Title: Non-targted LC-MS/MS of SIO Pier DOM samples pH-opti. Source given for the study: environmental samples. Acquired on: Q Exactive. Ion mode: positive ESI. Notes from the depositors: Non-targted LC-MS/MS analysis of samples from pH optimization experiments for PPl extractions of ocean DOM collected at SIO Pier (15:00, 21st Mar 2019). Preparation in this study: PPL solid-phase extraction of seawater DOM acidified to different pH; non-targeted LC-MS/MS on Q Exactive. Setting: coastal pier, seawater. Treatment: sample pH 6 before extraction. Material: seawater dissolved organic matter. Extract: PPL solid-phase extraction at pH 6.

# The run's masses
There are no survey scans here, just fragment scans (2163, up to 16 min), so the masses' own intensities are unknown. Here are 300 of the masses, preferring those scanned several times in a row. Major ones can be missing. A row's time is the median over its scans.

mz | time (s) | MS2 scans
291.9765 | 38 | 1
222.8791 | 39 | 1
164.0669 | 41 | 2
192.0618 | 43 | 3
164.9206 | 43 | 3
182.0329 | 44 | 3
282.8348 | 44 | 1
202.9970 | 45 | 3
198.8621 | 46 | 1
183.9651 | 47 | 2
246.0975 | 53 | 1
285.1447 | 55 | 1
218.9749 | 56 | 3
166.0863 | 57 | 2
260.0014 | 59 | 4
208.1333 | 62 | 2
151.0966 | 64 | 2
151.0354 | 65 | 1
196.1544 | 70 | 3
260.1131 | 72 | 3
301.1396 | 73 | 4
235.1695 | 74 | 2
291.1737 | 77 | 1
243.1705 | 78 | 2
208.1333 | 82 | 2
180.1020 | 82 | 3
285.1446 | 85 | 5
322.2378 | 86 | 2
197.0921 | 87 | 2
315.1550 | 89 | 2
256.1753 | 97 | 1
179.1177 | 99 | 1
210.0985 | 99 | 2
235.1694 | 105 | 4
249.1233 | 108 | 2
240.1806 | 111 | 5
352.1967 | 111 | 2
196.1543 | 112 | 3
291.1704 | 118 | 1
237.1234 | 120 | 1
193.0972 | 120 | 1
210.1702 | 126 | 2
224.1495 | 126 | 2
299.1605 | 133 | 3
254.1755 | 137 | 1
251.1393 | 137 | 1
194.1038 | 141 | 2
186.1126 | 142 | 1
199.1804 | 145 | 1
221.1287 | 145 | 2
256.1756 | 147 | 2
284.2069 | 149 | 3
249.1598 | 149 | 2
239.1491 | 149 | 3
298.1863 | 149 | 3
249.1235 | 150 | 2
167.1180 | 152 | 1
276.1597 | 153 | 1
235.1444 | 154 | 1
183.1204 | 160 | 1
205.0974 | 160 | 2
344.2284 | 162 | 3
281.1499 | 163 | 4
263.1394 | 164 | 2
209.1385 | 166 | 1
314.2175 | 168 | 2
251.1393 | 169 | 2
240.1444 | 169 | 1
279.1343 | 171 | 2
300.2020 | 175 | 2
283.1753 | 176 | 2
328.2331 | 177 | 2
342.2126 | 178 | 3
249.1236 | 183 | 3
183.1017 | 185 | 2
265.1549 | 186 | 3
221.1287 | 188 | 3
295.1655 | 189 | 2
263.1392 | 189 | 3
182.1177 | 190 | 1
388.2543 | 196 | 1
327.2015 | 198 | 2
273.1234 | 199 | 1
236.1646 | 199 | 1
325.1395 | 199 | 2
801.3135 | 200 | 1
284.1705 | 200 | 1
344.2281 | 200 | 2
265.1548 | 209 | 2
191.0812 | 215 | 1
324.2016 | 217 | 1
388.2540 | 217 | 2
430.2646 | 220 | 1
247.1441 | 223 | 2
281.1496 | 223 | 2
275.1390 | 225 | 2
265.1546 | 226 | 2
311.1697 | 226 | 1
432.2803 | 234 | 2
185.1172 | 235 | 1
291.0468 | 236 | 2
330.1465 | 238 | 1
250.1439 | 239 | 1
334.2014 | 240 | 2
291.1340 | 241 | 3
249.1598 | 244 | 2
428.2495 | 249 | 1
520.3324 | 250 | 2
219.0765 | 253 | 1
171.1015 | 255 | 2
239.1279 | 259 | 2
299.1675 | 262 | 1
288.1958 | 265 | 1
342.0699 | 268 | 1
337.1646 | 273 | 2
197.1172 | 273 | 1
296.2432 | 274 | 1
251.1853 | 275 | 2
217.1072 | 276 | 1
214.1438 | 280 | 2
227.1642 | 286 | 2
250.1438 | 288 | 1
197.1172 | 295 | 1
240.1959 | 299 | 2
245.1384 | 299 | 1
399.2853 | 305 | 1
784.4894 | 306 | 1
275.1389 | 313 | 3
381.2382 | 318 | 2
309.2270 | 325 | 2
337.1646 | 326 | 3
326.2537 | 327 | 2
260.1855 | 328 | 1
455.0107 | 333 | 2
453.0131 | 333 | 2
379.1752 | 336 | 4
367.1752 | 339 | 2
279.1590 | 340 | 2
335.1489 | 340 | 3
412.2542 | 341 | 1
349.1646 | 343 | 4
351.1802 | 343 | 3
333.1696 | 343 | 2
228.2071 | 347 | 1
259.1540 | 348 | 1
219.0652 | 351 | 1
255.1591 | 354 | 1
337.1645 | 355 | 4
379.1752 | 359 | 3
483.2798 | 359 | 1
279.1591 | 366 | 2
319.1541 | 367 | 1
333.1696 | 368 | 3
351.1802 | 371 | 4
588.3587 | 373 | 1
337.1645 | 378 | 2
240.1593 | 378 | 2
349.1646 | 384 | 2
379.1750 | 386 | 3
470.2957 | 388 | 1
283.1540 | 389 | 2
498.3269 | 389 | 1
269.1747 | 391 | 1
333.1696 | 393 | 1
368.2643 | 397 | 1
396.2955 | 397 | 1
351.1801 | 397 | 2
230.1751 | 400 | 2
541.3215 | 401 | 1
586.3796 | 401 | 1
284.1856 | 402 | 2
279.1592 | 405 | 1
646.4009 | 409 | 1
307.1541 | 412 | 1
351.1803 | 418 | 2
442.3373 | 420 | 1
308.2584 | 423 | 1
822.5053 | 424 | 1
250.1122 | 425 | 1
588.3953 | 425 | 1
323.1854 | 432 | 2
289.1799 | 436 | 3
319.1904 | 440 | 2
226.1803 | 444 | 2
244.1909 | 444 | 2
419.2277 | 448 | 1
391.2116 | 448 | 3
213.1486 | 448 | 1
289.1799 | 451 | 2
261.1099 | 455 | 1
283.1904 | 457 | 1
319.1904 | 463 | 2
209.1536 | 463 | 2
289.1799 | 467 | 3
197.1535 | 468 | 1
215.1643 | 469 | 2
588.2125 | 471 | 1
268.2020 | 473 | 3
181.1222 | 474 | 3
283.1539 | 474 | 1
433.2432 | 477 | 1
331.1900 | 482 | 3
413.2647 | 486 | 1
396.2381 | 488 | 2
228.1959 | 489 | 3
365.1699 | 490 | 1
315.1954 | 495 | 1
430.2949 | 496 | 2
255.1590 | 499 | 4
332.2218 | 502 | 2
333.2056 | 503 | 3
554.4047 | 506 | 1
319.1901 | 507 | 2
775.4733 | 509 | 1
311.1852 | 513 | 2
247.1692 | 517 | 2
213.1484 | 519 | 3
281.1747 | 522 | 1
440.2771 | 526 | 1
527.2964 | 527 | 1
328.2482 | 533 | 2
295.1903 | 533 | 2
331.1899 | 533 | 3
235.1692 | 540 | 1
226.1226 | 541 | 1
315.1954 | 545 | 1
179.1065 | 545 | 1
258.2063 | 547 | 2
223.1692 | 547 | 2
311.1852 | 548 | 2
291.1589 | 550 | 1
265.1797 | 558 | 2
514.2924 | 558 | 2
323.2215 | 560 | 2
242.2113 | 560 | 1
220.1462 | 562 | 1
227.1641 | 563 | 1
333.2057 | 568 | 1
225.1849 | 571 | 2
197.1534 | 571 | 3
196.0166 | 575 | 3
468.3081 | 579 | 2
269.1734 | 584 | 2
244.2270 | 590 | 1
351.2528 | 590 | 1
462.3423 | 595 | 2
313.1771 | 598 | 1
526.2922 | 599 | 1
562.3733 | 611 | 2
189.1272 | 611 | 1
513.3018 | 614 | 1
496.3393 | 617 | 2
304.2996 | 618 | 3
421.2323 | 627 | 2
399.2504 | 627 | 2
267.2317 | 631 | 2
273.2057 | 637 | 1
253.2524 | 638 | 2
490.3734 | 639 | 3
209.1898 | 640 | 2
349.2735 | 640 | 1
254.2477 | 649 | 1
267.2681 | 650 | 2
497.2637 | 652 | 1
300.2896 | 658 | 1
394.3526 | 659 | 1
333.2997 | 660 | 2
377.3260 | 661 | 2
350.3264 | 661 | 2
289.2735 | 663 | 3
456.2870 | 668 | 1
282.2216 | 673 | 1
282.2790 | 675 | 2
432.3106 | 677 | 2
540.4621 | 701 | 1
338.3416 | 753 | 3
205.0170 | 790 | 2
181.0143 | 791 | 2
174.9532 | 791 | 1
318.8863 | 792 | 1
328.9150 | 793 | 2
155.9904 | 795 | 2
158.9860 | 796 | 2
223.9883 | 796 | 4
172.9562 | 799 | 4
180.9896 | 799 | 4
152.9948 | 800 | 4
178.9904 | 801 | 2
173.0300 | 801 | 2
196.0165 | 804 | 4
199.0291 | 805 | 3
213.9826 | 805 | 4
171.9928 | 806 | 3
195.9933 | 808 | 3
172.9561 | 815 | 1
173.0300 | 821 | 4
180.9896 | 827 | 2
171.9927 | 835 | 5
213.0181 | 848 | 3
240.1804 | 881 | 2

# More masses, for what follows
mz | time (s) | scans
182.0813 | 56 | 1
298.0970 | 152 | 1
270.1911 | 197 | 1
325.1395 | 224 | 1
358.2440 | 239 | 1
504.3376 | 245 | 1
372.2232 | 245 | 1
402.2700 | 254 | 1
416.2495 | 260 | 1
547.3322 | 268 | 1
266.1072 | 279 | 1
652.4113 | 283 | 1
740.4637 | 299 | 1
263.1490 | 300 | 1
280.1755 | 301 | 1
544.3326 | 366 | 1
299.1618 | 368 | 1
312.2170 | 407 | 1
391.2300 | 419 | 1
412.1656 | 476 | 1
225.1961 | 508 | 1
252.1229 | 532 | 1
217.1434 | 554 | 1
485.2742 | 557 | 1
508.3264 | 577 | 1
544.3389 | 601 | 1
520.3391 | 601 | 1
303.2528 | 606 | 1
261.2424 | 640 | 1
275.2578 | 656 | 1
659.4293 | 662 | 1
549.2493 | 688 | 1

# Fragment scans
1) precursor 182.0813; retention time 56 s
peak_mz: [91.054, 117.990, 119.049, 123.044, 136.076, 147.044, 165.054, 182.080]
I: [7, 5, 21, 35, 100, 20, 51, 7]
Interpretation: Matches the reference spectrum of Tyrosine. Formula C9H11NO3, ion [M+H]+, structure NC(Cc1ccc(O)cc1)C(=O)O.
Peak formulas, by exact mass:
  91.054: C7H7+ (C2H5NO3 lost)
  119.049: C8H7O+ (CH5NO2 lost)
  123.044: C7H7O2+ (C2H5NO lost)
  136.076: C8H10NO+ (CH2O2 lost)
  147.044: C9H7O2+ (H2O + NH3 lost)
  165.054: C9H9O3+ (NH3 lost)
  182.080: C9H12NO3+ (precursor)

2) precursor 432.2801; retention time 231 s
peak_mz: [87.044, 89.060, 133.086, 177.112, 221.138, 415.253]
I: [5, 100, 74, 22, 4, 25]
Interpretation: [M+NH4]+ of C18H38O10, probably Nonaethylene glycol, OCCOCCOCCOCCOCCOCCOCCOCCOCCO. (p = 0.88).
Peak formulas, by exact mass:
  87.044: C4H7O2+
  89.060: C4H9O2+
  133.086: C6H13O3+
  177.112: C8H17O4+
  221.138: C10H21O5+
  415.253: C18H39O10+ (NH3 lost)
Chance of each structure for C18H38O10 [M+NH4]+:
  Nonaethylene glycol, OCCOCCOCCOCCOCCOCCOCCOCCOCCO 88%
  none of these 12%

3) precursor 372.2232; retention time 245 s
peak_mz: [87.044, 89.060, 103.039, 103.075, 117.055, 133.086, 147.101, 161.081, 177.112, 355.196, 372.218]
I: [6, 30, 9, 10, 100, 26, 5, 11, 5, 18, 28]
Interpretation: [M+NH4]+ of C15H30O9, probably COC(=O)COCCOCCOCCOCCOCCOCCO. (p = 0.72).
Peak formulas, by exact mass:
  87.044: C4H7O2+
  89.060: C4H9O2+
  103.039: C4H7O3+
  103.075: C5H11O2+
  117.055: C5H9O3+
  133.086: C6H13O3+
  147.101: C7H15O3+
  161.081: C7H13O4+
  177.112: C8H17O4+
  355.196: C15H31O9+ (NH3 lost)
Chance of each structure for C15H30O9 [M+NH4]+:
  COC(=O)COCCOCCOCCOCCOCCOCCO 72%
  O=C(O)CCOCCOCCOCCOCCOCCOCCO 5%
  none of these 23%

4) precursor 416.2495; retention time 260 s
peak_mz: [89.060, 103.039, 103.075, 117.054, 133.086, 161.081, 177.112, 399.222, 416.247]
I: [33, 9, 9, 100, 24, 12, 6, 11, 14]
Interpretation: [M+NH4]+ of C17H34O10; a weak lead is COC(=O)COCCOCCOCCOCCOCCOCCOCCO or something close to it. (p = 0.52). Class: Carboxylic acids and derivatives.
Peak formulas, by exact mass:
  89.060: C4H9O2+
  103.039: C4H7O3+
  103.075: C5H11O2+
  117.054: C5H9O3+
  133.086: C6H13O3+
  161.081: C7H13O4+
  177.112: C8H17O4+
  399.222: C17H35O10+ (NH3 lost)
  416.247: C17H38NO10+ (precursor)
Chance of each structure for C17H34O10 [M+NH4]+:
  COC(=O)COCCOCCOCCOCCOCCOCCOCCO 38%
  none of these 62%

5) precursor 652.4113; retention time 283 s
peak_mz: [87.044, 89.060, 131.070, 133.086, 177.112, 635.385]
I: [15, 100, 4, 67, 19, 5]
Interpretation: Level 3: C28H58O15 | [M+NH4]+ | HO-PEG14-OH or isomer | OCCOCCOCCOCCOCCOCCOCCOCCOCCOCCOCCOCCOCCOCCO.
Peak formulas, by exact mass:
  87.044: C4H7O2+
  89.060: C4H9O2+
  131.070: C6H11O3+
  133.086: C6H13O3+
  177.112: C8H17O4+
  635.385: C28H59O15+ (NH3 lost)

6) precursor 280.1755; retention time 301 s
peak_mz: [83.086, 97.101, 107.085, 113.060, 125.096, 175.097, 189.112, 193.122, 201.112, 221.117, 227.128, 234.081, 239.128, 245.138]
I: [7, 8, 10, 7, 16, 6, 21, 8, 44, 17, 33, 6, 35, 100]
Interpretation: A weak lead: MG 9:1;O2, C12H22O6, [M+NH4]+. (p = 0.54).
Peak formulas, by exact mass:
  83.086: C6H11+
  97.101: C7H13+
  107.085: C8H11+
  113.060: C6H9O2+
  125.096: C8H13O+
  175.097: C8H15O4+
  189.112: C9H17O4+ (C3H9NO2 lost)
  201.112: C10H17O4+
  227.128: C12H19O4+ (2 H2O + NH3 lost)
  245.138: C12H21O5+ (H2O + NH3 lost)

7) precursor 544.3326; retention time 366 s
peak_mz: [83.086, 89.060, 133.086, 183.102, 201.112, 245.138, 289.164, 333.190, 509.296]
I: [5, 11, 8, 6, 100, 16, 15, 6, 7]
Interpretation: Tentatively O=C(CCCCCCC(=O)OCCOCCOCCOCCO)OCCOCCOCCOCCO (C24H46O12, [M+NH4]+). (p = 0.62).
Peak formulas, by exact mass:
  83.086: C6H11+
  89.060: C4H9O2+
  133.086: C6H13O3+
  183.102: C10H15O3+
  201.112: C10H17O4+
  245.138: C12H21O5+
  289.164: C14H25O6+
  509.296: C24H45O11+ (H2O + NH3 lost)
Chance of each structure for C24H46O12 [M+NH4]+:
  O=C(CCCCCCC(=O)OCCOCCOCCOCCO)OCCOCCOCCOCCO 62%
  none of these 38%

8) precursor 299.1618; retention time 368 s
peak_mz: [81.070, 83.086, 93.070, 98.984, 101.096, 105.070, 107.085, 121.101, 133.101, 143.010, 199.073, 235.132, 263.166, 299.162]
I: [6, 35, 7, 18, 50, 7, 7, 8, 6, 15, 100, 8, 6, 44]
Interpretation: Tentatively Bis(2-butoxyethyl) hydrogen phosphate, CCCCOCCOP(=O)(O)OCCOCCCC (C12H27O6P, [M+H]+). (p = 0.59).
Peak formulas, by exact mass:
  81.070: C6H9+
  83.086: C6H11+
  93.070: C7H9+
  98.984: H4O4P+
  101.096: C6H13O+
  105.070: C8H9+
  107.085: C8H11+
  121.101: C9H13+
  133.101: C10H13+
  143.010: C2H8O5P+
  199.073: C6H16O5P+
  299.162: C12H28O6P+ (precursor)
Chance of each structure for C12H27O6P [M+H]+:
  Bis(2-butoxyethyl) hydrogen phosphate, CCCCOCCOP(=O)(O)OCCOCCCC 59%
  none of these 41%

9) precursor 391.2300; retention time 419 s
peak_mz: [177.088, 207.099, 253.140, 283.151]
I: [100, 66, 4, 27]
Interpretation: [M+H]+, C15H30N6O6, COCN(COC)c1nc(N(COC)COC)nc(N(COC)COC)n1, Hexa(methoxymethyl)melamine [level 2].
Peak formulas, by exact mass:
  177.088: C7H9N6+
  207.099: C8H11N6O+

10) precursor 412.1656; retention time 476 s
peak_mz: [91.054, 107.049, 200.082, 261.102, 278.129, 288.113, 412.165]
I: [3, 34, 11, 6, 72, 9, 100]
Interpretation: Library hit: Coelenteramide; C25H21N3O3; [M+H]+; c1cc(O)ccc1CC(=O)Nc1ncc(-c2ccc(O)cc2)nc1Cc1ccccc1.
Peak formulas, by exact mass:
  91.054: C7H7+ benzyl/tropylium
  107.049: C7H7O+ hydroxybenzyl
  200.082: C11H10N3O+
  261.102: C17H13N2O+
  278.129: C17H16N3O+
  288.113: C18H14N3O+
  412.165: C25H22N3O3+ (precursor)

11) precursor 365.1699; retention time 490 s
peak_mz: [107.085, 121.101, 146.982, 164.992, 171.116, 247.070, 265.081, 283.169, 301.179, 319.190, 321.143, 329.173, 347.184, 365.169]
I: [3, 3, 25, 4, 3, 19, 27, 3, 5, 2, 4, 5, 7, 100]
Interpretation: [M+Na]+ of C14H31O7P; a weak lead is bis(2-butoxyethyl) 2-hydroxyethyl phosphate, CCCCOCCOP(=O)(OCCO)OCCOCCCC or something close to it. (p = 0.51).
Peak formulas, by exact mass:
  107.085: C8H11+
  121.101: C9H13+
  146.982: C2H5NaO4P+
  164.992: C2H7NaO5P+
  171.116: C13H15+
  247.070: C8H17NaO5P+
  265.081: C8H19NaO6P+
  321.143: C12H27NaO6P+ (C2H4O lost)
  329.173: C13H30O7P+ (CHNa lost)
  365.169: C14H31NaO7P+ (precursor)
Chance of each structure for C14H31O7P [M+Na]+:
  bis(2-butoxyethyl) 2-hydroxyethyl phosphate, CCCCOCCOP(=O)(OCCO)OCCOCCCC 33%
  none of these 67%

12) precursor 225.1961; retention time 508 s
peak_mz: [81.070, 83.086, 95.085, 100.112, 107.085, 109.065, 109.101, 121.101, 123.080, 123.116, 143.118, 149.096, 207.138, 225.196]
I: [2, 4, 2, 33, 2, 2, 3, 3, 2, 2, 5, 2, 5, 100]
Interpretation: Tentatively Dicyclohexylurea, O=C(NC1CCCCC1)NC1CCCCC1 (C13H24N2O, [M+H]+). (p = 0.70).
Peak formulas, by exact mass:
  81.070: C6H9+
  83.086: C6H11+
  95.085: C7H11+
  100.112: C6H14N+
  107.085: C8H11+
  109.065: C7H9O+
  109.101: C8H13+
  121.101: C9H13+
  123.080: C8H11O+
  123.116: C9H15+
  143.118: C7H15N2O+ (C6H10 lost)
  225.196: C13H25N2O+ (precursor)
Chance of each structure for C13H24N2O [M+H]+:
  Dicyclohexylurea, O=C(NC1CCCCC1)NC1CCCCC1 70%
  none of these 30%

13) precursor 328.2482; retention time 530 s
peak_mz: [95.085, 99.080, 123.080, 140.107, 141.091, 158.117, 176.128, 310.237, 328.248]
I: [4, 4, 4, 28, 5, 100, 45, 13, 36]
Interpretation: C18H33NO4, [M+H]+, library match (level 2). SMILES CC(C)CC1NC(=O)CCCCCCCC(C)OC(=O)CC1O.
Peak formulas, by exact mass:
  123.080: C8H11O+
  140.107: C8H14NO+
  158.117: C8H16NO2+
  176.128: C8H18NO3+
  310.237: C18H32NO3+ (H2O lost)
  328.248: C18H34NO4+ (precursor)

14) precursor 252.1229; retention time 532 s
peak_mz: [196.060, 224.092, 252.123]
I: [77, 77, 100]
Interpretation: [M+H]+ of C13H17NO4, probably CCOC(=O)c1cc(C(=O)OCC)c(C)nc1C. (p = 0.73).
Peak formulas, by exact mass:
  196.060: C9H10NO4+ (C4H8 lost)
  224.092: C11H14NO4+ (C2H4 lost)
  252.123: C13H18NO4+ (precursor)
Chance of each structure for C13H17NO4 [M+H]+:
  CCOC(=O)c1cc(C(=O)OCC)c(C)nc1C 73%
  diethyl 2-ethylpyridine-3,5-dicarboxylate, CCOC(=O)c1cnc(CC)c(C(=O)OCC)c1 8%
  none of these 19%

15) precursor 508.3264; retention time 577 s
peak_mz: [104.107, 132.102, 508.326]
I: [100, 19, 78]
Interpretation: Likely CCC=CCC=CCC=CCC=CCC=CCC(=O)OCC(O)COC(OCC[N+](C)(C)C)C(=O)[O-] or a close isomer (C28H45NO7, [M+H]+). (p = 0.71).
Peak formulas, by exact mass:
  104.107: C5H14NO+
  132.102: C6H14NO2+
  508.326: C28H46NO7+ (precursor)

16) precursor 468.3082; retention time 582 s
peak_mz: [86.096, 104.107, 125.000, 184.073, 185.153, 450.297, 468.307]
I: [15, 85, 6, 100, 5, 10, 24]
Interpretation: LPC 14:0, C22H46NO7P, [M+H]+; lysophosphatidylcholine by its class-specific fragments.
Peak formulas, by exact mass:
  86.096: C5H12N+
  104.107: C5H14NO+
  125.000: C2H6O4P+
  184.073: C5H15NO4P+
  185.153: C11H21O2+
  450.297: C22H45NO6P+ (H2O lost)
  468.307: C22H47NO7P+ (precursor)

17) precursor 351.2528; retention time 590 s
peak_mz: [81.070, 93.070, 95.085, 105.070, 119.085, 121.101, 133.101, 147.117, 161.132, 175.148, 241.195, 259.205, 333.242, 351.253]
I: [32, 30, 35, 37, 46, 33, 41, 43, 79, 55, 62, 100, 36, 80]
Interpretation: Probably MG 18:4, C21H34O4, as [M+H]+. (p = 0.71).
Peak formulas, by exact mass:
  81.070: C6H9+
  93.070: C7H9+
  95.085: C7H11+
  105.070: C8H9+
  119.085: C9H11+
  121.101: C9H13+
  133.101: C10H13+
  147.117: C11H15+
  161.132: C12H17+
  175.148: C13H19+
  241.195: C18H25+
  259.205: C18H27O+ (C3H8O3 lost)
  333.242: C21H33O3+ (H2O lost)
  351.253: C21H35O4+ (precursor)

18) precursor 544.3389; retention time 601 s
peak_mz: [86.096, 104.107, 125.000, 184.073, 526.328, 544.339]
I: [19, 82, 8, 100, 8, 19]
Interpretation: lysophosphatidylcholine; LPC 20:4; C28H50NO7P; [M+H]+.
Peak formulas, by exact mass:
  86.096: C5H12N+
  104.107: C5H14NO+
  125.000: C2H6O4P+
  184.073: C5H15NO4P+
  526.328: C28H49NO6P+ (H2O lost)
  544.339: C28H51NO7P+ (precursor)

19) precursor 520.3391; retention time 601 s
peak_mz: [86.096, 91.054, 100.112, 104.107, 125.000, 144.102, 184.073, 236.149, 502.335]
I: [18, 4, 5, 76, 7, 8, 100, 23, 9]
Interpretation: Fragments are those of a lysophosphatidylcholine. Mass fits LPC 18:2, C26H50NO7P, as [M+H]+.
Peak formulas, by exact mass:
  86.096: C5H12N+
  91.054: C7H7+
  100.112: C6H14N+
  104.107: C5H14NO+
  125.000: C2H6O4P+
  144.102: C7H14NO2+
  184.073: C5H15NO4P+

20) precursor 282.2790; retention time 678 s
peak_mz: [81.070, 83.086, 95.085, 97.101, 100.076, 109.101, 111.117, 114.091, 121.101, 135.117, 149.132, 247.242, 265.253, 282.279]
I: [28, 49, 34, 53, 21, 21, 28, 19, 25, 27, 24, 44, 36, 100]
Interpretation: A weak lead: FA 18:1 amide, C18H35NO, [M+H]+. (p = 0.52).
Peak formulas, by exact mass:
  81.070: C6H9+
  83.086: C6H11+
  95.085: C7H11+
  97.101: C7H13+
  100.076: C5H10NO+
  109.101: C8H13+
  111.117: C8H15+
  114.091: C6H12NO+
  121.101: C9H13+
  135.117: C10H15+
  149.132: C11H17+
  247.242: C18H31+ (H2O + NH3 lost)
  265.253: C18H33O+ (NH3 lost)
  282.279: C18H36NO+ (precursor)

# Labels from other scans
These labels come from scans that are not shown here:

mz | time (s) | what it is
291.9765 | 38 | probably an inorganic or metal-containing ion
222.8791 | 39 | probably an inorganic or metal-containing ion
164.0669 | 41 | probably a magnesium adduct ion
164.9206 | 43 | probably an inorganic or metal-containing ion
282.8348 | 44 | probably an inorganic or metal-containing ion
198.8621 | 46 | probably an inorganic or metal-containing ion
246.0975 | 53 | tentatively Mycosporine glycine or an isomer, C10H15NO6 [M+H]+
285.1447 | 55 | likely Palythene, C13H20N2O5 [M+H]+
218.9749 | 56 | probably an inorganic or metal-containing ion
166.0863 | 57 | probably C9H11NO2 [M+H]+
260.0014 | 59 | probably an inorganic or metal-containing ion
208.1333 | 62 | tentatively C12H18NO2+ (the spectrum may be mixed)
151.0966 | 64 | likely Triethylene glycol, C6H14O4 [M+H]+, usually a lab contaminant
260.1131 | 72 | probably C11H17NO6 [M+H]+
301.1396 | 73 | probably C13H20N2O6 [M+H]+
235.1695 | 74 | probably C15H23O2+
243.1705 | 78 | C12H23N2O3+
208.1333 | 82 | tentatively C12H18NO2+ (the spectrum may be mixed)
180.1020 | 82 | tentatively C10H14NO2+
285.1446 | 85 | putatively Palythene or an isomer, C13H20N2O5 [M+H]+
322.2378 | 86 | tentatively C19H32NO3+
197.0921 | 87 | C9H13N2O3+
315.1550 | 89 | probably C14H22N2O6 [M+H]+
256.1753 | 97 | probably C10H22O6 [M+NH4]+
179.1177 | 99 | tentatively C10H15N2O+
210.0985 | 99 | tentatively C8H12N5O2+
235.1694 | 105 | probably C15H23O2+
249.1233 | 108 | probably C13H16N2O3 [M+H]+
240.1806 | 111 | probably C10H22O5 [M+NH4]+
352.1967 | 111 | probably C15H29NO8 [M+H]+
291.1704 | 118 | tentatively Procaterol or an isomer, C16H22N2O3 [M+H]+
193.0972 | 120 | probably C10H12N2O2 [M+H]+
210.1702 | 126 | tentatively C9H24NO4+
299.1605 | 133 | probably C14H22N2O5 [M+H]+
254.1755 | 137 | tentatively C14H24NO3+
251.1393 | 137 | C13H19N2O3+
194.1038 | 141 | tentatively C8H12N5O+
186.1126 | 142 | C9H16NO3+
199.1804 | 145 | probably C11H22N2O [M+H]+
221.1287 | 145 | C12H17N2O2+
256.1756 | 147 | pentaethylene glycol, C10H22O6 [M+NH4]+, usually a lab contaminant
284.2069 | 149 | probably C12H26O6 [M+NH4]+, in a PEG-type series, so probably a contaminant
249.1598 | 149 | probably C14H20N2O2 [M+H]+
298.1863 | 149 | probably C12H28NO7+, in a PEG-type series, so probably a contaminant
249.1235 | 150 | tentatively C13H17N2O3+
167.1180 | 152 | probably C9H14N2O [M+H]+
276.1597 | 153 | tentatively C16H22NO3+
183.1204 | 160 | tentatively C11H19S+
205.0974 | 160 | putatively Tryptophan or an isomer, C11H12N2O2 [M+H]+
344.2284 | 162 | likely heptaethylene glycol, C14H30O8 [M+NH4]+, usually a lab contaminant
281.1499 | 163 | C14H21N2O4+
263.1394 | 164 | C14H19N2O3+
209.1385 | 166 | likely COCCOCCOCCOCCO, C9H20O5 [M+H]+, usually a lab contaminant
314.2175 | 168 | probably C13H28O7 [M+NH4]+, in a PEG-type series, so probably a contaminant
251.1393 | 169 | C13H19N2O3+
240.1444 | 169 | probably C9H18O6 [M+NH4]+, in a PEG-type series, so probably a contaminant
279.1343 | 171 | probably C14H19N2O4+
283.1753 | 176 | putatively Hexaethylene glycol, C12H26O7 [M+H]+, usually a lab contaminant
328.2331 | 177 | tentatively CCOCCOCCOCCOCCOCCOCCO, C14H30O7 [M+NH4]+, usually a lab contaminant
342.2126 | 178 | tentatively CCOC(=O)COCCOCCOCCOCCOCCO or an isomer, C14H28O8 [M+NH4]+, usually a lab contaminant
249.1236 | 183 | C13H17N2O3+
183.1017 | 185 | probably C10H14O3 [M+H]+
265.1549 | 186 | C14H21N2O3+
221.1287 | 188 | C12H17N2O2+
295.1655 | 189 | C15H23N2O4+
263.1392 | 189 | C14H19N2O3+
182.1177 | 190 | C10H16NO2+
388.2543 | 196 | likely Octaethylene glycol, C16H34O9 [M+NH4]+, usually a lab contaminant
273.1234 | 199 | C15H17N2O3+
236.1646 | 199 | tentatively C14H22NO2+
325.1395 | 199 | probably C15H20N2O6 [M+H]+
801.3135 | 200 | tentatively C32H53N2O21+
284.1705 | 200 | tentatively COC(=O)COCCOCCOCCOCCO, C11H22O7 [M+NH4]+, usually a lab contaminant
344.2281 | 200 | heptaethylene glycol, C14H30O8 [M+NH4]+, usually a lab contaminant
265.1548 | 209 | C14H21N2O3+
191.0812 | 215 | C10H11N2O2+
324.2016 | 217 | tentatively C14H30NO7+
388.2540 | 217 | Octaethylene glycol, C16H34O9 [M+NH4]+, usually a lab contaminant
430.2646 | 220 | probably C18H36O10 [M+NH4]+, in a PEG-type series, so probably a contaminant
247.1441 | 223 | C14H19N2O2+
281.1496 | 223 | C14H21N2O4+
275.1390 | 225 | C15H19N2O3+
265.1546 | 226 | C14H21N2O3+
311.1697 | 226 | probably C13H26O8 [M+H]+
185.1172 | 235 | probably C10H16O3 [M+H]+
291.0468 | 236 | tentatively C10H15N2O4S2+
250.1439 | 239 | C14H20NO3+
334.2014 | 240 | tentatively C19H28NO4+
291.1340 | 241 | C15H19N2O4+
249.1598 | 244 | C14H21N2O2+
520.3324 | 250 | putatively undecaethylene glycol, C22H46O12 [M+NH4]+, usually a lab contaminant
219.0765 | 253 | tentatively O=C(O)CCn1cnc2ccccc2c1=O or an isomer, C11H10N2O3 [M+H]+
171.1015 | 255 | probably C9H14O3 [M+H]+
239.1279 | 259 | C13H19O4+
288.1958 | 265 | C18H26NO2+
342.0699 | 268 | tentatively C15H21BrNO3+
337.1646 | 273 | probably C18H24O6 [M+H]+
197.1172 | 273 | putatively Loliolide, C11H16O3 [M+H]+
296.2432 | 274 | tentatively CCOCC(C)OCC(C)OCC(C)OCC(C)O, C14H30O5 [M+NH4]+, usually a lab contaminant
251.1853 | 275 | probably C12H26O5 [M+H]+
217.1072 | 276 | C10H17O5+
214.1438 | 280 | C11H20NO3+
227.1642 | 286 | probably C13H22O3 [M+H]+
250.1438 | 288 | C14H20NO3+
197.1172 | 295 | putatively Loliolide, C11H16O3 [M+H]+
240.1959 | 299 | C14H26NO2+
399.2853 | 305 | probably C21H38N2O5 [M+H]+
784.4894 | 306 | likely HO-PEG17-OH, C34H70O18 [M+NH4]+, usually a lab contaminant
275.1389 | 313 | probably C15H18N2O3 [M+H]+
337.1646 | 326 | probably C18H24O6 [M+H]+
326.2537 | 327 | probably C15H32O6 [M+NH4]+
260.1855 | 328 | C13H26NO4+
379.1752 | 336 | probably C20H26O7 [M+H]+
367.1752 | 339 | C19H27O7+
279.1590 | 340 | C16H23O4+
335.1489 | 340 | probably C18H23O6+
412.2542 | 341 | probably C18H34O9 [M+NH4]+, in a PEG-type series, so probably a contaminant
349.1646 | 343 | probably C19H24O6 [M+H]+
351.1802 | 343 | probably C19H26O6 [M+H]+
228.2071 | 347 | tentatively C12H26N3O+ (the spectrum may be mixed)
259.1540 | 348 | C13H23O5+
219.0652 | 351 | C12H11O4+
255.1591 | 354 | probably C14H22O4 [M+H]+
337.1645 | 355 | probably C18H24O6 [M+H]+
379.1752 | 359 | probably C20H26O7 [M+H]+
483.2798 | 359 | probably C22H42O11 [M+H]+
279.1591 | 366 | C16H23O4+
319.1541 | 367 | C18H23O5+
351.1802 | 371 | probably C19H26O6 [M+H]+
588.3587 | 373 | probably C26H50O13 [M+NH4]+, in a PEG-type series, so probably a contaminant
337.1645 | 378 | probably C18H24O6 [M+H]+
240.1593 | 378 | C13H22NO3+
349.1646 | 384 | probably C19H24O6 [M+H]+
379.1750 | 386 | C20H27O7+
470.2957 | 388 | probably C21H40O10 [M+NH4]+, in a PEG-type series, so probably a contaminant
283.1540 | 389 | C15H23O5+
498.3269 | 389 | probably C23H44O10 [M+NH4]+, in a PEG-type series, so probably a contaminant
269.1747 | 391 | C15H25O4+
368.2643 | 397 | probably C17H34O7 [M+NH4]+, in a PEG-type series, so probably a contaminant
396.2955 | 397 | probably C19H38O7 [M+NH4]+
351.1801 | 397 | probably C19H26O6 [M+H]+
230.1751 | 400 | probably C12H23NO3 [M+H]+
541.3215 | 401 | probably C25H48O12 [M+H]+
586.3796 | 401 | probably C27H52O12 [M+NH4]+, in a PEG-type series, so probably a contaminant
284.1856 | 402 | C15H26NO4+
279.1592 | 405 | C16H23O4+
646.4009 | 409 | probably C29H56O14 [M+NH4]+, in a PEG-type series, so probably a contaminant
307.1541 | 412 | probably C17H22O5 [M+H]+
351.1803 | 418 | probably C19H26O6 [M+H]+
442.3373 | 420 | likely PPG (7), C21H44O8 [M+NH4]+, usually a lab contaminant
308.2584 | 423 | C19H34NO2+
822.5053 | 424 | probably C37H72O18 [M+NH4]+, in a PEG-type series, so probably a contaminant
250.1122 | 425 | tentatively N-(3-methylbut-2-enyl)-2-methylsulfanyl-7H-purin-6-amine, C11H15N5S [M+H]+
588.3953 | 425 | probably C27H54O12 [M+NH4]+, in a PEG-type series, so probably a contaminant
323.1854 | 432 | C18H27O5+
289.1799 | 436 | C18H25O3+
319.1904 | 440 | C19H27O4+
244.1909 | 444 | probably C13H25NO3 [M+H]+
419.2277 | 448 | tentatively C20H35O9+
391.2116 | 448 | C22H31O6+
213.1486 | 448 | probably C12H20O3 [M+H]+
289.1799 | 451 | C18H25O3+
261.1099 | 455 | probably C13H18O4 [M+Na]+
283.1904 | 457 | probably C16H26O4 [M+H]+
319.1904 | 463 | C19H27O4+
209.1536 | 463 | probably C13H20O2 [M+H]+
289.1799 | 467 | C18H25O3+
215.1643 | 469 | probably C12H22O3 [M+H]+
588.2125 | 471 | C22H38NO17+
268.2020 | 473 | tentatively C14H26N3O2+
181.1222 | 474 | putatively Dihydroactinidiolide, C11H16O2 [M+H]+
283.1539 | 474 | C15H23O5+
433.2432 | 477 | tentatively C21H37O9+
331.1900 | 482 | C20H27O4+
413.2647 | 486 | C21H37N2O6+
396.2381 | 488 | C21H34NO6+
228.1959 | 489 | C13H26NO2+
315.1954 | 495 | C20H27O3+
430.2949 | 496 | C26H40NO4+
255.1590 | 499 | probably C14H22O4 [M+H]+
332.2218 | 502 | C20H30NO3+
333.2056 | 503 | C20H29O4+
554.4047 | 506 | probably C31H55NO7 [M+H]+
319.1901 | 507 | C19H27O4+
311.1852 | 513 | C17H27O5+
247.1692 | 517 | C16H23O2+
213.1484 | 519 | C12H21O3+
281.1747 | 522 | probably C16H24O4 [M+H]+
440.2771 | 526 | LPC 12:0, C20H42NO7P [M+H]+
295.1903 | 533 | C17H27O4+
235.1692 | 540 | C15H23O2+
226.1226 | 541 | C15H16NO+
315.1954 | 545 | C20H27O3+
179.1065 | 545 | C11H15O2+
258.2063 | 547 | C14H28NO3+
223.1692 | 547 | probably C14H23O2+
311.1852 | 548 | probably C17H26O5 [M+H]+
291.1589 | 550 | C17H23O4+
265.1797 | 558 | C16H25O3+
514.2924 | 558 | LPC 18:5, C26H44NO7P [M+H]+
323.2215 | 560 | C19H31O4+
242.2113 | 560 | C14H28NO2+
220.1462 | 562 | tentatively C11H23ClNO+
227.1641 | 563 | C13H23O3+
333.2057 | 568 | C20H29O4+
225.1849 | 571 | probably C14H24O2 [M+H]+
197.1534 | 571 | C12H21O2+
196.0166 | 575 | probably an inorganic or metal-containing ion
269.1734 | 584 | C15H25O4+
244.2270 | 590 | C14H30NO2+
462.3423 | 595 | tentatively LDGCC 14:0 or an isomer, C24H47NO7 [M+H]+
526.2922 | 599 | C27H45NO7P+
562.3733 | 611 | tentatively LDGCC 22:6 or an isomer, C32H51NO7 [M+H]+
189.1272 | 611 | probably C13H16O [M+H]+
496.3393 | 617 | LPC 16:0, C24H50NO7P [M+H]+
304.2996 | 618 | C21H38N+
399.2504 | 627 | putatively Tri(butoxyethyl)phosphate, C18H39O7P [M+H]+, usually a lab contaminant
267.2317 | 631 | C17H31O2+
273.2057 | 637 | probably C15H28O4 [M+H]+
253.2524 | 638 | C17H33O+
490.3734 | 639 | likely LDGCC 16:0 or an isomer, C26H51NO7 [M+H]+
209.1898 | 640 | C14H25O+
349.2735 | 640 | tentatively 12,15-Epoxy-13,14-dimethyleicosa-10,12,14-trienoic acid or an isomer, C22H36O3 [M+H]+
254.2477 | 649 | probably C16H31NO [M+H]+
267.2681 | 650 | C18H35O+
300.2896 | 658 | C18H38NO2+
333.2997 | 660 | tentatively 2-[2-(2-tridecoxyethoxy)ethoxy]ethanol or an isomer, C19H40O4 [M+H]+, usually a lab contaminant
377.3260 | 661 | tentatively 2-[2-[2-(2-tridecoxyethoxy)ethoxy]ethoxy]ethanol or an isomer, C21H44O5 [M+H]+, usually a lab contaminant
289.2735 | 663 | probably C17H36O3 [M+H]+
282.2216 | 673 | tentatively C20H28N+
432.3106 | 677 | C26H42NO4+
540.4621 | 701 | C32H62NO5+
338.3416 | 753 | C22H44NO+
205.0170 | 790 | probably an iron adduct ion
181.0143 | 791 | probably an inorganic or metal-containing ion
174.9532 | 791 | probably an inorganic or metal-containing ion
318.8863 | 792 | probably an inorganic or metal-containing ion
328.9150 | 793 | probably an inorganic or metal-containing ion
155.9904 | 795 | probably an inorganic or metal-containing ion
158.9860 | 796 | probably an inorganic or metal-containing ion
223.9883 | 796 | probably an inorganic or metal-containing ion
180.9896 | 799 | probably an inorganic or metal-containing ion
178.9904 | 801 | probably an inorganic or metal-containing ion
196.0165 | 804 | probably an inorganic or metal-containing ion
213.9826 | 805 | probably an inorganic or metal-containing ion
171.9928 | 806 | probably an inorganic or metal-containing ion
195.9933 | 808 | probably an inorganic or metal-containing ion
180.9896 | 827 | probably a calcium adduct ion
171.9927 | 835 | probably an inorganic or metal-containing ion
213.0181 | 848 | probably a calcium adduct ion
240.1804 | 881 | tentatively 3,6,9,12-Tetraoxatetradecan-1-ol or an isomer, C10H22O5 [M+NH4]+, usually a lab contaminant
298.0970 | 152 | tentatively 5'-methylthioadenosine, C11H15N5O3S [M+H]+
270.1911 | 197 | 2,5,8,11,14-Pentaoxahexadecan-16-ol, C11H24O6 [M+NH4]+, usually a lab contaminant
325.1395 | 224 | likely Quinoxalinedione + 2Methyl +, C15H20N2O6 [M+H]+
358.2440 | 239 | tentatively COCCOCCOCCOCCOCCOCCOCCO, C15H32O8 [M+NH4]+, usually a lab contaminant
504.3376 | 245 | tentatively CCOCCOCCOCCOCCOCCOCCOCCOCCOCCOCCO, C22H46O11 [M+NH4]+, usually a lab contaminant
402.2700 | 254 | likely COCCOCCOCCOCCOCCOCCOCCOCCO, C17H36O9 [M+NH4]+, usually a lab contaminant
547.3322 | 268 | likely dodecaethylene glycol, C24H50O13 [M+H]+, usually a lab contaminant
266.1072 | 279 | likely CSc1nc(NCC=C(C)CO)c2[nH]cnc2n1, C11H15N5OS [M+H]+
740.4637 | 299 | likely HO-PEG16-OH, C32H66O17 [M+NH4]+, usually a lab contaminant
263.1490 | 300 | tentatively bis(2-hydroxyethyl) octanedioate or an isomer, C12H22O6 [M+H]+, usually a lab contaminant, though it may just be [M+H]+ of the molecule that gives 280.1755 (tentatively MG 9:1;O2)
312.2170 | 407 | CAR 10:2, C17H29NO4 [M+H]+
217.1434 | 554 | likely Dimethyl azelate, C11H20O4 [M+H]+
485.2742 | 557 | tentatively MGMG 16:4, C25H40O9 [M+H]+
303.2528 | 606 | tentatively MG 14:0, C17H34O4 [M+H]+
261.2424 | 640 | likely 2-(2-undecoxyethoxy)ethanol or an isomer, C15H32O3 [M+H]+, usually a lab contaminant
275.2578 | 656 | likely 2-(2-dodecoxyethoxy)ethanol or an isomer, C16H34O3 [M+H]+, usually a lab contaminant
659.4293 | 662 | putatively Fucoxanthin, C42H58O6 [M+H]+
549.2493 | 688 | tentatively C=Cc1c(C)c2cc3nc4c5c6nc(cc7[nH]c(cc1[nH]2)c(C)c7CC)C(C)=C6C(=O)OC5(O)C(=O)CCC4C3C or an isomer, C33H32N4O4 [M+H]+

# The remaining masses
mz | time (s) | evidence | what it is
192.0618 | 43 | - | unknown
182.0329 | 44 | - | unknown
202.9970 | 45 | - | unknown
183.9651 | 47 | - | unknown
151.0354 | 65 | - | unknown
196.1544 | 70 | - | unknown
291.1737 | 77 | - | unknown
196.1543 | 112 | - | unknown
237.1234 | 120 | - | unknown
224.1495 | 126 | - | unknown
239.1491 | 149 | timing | probably [M+H]+ of the molecule that gives 256.1756 (pentaethylene glycol), usually a lab contaminant
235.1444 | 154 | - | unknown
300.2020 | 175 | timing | probably [M+NH4]+ of the molecule that gives 283.1753 (putatively Hexaethylene glycol), usually a lab contaminant
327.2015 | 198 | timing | probably [M+H]+ of the molecule that gives 344.2281 (heptaethylene glycol), usually a lab contaminant
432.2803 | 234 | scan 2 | likely Nonaethylene glycol, C18H38O10 [M+NH4]+, usually a lab contaminant
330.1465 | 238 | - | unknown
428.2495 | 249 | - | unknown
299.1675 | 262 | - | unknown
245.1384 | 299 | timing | probably [M+H-H2O]+ of the molecule that gives 280.1755 (tentatively MG 9:1;O2)
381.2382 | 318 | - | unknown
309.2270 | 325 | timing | probably [M+H]+ of the molecule that gives 326.2537 (C15H32O6)
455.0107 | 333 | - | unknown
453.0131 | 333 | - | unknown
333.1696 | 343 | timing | probably [M+H-H2O]+ of the molecule that gives 351.1802 (C19H26O6)
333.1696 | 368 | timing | probably [M+H-H2O]+ of the molecule that gives 351.1802 (C19H26O6)
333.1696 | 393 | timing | probably [M+H-H2O]+ of the molecule that gives 351.1801 (C19H26O6)
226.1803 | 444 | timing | probably [M+H-H2O]+ of the molecule that gives 244.1909 (C13H25NO3)
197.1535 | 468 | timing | probably [M+H-H2O]+ of the molecule that gives 215.1643 (C12H22O3)
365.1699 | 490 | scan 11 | tentatively bis(2-butoxyethyl) 2-hydroxyethyl phosphate or an isomer, C14H31O7P [M+Na]+, usually a lab contaminant
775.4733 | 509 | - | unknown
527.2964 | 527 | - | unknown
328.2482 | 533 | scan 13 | putatively CC(C)CC1NC(=O)CCCCCCCC(C)OC(=O)CC1O, C18H33NO4 [M+H]+
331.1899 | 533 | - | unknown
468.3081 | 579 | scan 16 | LPC 14:0, C22H46NO7P [M+H]+
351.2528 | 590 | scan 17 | likely MG 18:4, C21H34O4 [M+H]+
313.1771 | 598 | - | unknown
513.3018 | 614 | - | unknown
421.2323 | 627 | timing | probably [M+Na]+ of the molecule that gives 399.2504 (putatively Tri(butoxyethyl)phosphate), usually a lab contaminant
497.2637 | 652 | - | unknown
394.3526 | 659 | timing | probably [M+NH4]+ of the molecule that gives 377.3260 (C21H44O5), usually a lab contaminant
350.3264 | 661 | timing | probably [M+NH4]+ of the molecule that gives 333.2997 (tentatively 2-[2-(2-tridecoxyethoxy)ethoxy]ethanol or an isomer), usually a lab contaminant
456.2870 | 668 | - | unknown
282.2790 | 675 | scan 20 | tentatively FA 18:1 amide, C18H35NO [M+H]+, usually a lab contaminant
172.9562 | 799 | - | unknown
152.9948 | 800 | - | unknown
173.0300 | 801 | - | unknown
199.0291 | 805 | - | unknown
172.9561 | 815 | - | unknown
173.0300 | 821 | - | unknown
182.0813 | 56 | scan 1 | putatively Tyrosine, C9H11NO3 [M+H]+
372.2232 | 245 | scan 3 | likely COC(=O)COCCOCCOCCOCCOCCOCCO, C15H30O9 [M+NH4]+, usually a lab contaminant
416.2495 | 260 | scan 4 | tentatively COC(=O)COCCOCCOCCOCCOCCOCCOCCO or an isomer, C17H34O10 [M+NH4]+, usually a lab contaminant
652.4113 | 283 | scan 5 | tentatively HO-PEG14-OH or an isomer, C28H58O15 [M+NH4]+, usually a lab contaminant
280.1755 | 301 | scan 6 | tentatively MG 9:1;O2, C12H22O6 [M+NH4]+
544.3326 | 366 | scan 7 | tentatively O=C(CCCCCCC(=O)OCCOCCOCCOCCO)OCCOCCOCCOCCO, C24H46O12 [M+NH4]+, usually a lab contaminant
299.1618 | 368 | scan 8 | tentatively Bis(2-butoxyethyl) hydrogen phosphate, C12H27O6P [M+H]+, usually a lab contaminant
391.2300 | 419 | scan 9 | putatively Hexa(methoxymethyl)melamine, C15H30N6O6 [M+H]+, usually a lab contaminant
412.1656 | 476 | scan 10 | putatively Coelenteramide, C25H21N3O3 [M+H]+
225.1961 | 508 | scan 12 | tentatively Dicyclohexylurea, C13H24N2O [M+H]+, usually a lab contaminant
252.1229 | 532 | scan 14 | likely CCOC(=O)c1cc(C(=O)OCC)c(C)nc1C, C13H17NO4 [M+H]+
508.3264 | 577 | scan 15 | likely CCC=CCC=CCC=CCC=CCC=CCC(=O)OCC(O)COC(OCC[N+](C)(C)C)C(=O)[O-] or an isomer, C28H45NO7 [M+H]+
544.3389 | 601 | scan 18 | LPC 20:4, C28H50NO7P [M+H]+
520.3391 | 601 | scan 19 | LPC 18:2, C26H50NO7P [M+H]+

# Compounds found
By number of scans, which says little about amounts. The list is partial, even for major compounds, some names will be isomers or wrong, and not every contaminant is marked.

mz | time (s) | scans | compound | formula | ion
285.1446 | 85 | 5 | putatively Palythene or an isomer | C13H20N2O5 | [M+H]+
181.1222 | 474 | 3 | putatively Dihydroactinidiolide | C11H16O2 | [M+H]+
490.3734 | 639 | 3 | likely LDGCC 16:0 or an isomer | C26H51NO7 | [M+H]+
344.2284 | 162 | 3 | likely heptaethylene glycol, usually a lab contaminant | C14H30O8 | [M+NH4]+
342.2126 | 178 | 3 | tentatively CCOC(=O)COCCOCCOCCOCCOCCO or an isomer, usually a lab contaminant | C14H28O8 | [M+NH4]+
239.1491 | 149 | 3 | pentaethylene glycol, usually a lab contaminant | C10H22O6 | probably [M+H]+
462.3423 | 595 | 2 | tentatively LDGCC 14:0 or an isomer | C24H47NO7 | [M+H]+
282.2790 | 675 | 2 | tentatively FA 18:1 amide, usually a lab contaminant | C18H35NO | [M+H]+
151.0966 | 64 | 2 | likely Triethylene glycol, usually a lab contaminant | C6H14O4 | [M+H]+
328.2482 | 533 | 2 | putatively CC(C)CC1NC(=O)CCCCCCCC(C)OC(=O)CC1O | C18H33NO4 | [M+H]+
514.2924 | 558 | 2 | LPC 18:5 | C26H44NO7P | [M+H]+
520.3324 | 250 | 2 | putatively undecaethylene glycol, usually a lab contaminant | C22H46O12 | [M+NH4]+
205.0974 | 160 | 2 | putatively Tryptophan or an isomer | C11H12N2O2 | [M+H]+
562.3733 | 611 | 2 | tentatively LDGCC 22:6 or an isomer | C32H51NO7 | [M+H]+
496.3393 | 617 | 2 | LPC 16:0 | C24H50NO7P | [M+H]+
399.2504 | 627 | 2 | putatively Tri(butoxyethyl)phosphate, usually a lab contaminant | C18H39O7P | [M+H]+
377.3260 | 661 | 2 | tentatively 2-[2-[2-(2-tridecoxyethoxy)ethoxy]ethoxy]ethanol or an isomer, usually a lab contaminant | C21H44O5 | [M+H]+
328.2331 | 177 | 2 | tentatively CCOCCOCCOCCOCCOCCOCCO, usually a lab contaminant | C14H30O7 | [M+NH4]+
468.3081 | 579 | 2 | LPC 14:0 | C22H46NO7P | [M+H]+
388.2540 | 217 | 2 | Octaethylene glycol, usually a lab contaminant | C16H34O9 | [M+NH4]+
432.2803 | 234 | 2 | likely Nonaethylene glycol, usually a lab contaminant | C18H38O10 | [M+NH4]+
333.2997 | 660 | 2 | tentatively 2-[2-(2-tridecoxyethoxy)ethoxy]ethanol or an isomer, usually a lab contaminant | C19H40O4 | [M+H]+
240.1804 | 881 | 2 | tentatively 3,6,9,12-Tetraoxatetradecan-1-ol or an isomer, usually a lab contaminant | C10H22O5 | [M+NH4]+
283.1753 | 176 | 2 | putatively Hexaethylene glycol, usually a lab contaminant | C12H26O7 | [M+H]+
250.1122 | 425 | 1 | tentatively N-(3-methylbut-2-enyl)-2-methylsulfanyl-7H-purin-6-amine | C11H15N5S | [M+H]+
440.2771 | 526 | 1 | LPC 12:0 | C20H42NO7P | [M+H]+
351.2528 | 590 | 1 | likely MG 18:4 | C21H34O4 | [M+H]+
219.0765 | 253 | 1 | tentatively O=C(O)CCn1cnc2ccccc2c1=O or an isomer | C11H10N2O3 | [M+H]+
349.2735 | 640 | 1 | tentatively 12,15-Epoxy-13,14-dimethyleicosa-10,12,14-trienoic acid or an isomer | C22H36O3 | [M+H]+
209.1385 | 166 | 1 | likely COCCOCCOCCOCCO, usually a lab contaminant | C9H20O5 | [M+H]+
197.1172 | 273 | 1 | putatively Loliolide | C11H16O3 | [M+H]+
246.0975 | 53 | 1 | tentatively Mycosporine glycine or an isomer | C10H15NO6 | [M+H]+
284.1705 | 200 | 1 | tentatively COC(=O)COCCOCCOCCOCCO, usually a lab contaminant | C11H22O7 | [M+NH4]+
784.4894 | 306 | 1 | likely HO-PEG17-OH, usually a lab contaminant | C34H70O18 | [M+NH4]+
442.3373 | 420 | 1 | likely PPG (7), usually a lab contaminant | C21H44O8 | [M+NH4]+
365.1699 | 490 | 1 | tentatively bis(2-butoxyethyl) 2-hydroxyethyl phosphate or an isomer, usually a lab contaminant | C14H31O7P | [M+Na]+
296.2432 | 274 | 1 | tentatively CCOCC(C)OCC(C)OCC(C)OCC(C)O, usually a lab contaminant | C14H30O5 | [M+NH4]+
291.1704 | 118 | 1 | tentatively Procaterol or an isomer | C16H22N2O3 | [M+H]+
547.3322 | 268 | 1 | likely dodecaethylene glycol, usually a lab contaminant | C24H50O13 | [M+H]+
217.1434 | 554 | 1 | likely Dimethyl azelate | C11H20O4 | [M+H]+
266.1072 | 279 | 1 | likely CSc1nc(NCC=C(C)CO)c2[nH]cnc2n1 | C11H15N5OS | [M+H]+
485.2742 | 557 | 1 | tentatively MGMG 16:4 | C25H40O9 | [M+H]+
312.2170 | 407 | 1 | CAR 10:2 | C17H29NO4 | [M+H]+
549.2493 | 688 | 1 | tentatively C=Cc1c(C)c2cc3nc4c5c6nc(cc7[nH]c(cc1[nH]2)c(C)c7CC)C(C)=C6C(=O)OC5(O)C(=O)CCC4C3C or an isomer | C33H32N4O4 | [M+H]+
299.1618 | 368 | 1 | tentatively Bis(2-butoxyethyl) hydrogen phosphate, usually a lab contaminant | C12H27O6P | [M+H]+
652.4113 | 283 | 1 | tentatively HO-PEG14-OH or an isomer, usually a lab contaminant | C28H58O15 | [M+NH4]+
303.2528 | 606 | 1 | tentatively MG 14:0 | C17H34O4 | [M+H]+
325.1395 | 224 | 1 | likely Quinoxalinedione + 2Methyl + | C15H20N2O6 | [M+H]+
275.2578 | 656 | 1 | likely 2-(2-dodecoxyethoxy)ethanol or an isomer, usually a lab contaminant | C16H34O3 | [M+H]+
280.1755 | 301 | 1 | tentatively MG 9:1;O2 | C12H22O6 | [M+NH4]+
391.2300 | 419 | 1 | putatively Hexa(methoxymethyl)melamine, usually a lab contaminant | C15H30N6O6 | [M+H]+
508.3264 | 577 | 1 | likely CCC=CCC=CCC=CCC=CCC=CCC(=O)OCC(O)COC(OCC[N+](C)(C)C)C(=O)[O-] or an isomer | C28H45NO7 | [M+H]+
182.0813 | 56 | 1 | putatively Tyrosine | C9H11NO3 | [M+H]+
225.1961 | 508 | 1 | tentatively Dicyclohexylurea, usually a lab contaminant | C13H24N2O | [M+H]+
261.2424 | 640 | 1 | likely 2-(2-undecoxyethoxy)ethanol or an isomer, usually a lab contaminant | C15H32O3 | [M+H]+
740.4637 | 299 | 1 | likely HO-PEG16-OH, usually a lab contaminant | C32H66O17 | [M+NH4]+
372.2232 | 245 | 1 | likely COC(=O)COCCOCCOCCOCCOCCOCCO, usually a lab contaminant | C15H30O9 | [M+NH4]+
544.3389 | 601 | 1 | LPC 20:4 | C28H50NO7P | [M+H]+
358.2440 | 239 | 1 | tentatively COCCOCCOCCOCCOCCOCCOCCO, usually a lab contaminant | C15H32O8 | [M+NH4]+
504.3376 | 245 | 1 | tentatively CCOCCOCCOCCOCCOCCOCCOCCOCCOCCOCCO, usually a lab contaminant | C22H46O11 | [M+NH4]+
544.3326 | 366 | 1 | tentatively O=C(CCCCCCC(=O)OCCOCCOCCOCCO)OCCOCCOCCOCCO, usually a lab contaminant | C24H46O12 | [M+NH4]+
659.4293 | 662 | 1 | putatively Fucoxanthin | C42H58O6 | [M+H]+
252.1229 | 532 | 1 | likely CCOC(=O)c1cc(C(=O)OCC)c(C)nc1C | C13H17NO4 | [M+H]+
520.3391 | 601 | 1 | LPC 18:2 | C26H50NO7P | [M+H]+
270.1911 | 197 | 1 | 2,5,8,11,14-Pentaoxahexadecan-16-ol, usually a lab contaminant | C11H24O6 | [M+NH4]+
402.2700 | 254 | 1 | likely COCCOCCOCCOCCOCCOCCOCCOCCO, usually a lab contaminant | C17H36O9 | [M+NH4]+
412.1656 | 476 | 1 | putatively Coelenteramide | C25H21N3O3 | [M+H]+
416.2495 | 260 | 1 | tentatively COC(=O)COCCOCCOCCOCCOCCOCCOCCO or an isomer, usually a lab contaminant | C17H34O10 | [M+NH4]+
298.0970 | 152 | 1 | tentatively 5'-methylthioadenosine | C11H15N5O3S | [M+H]+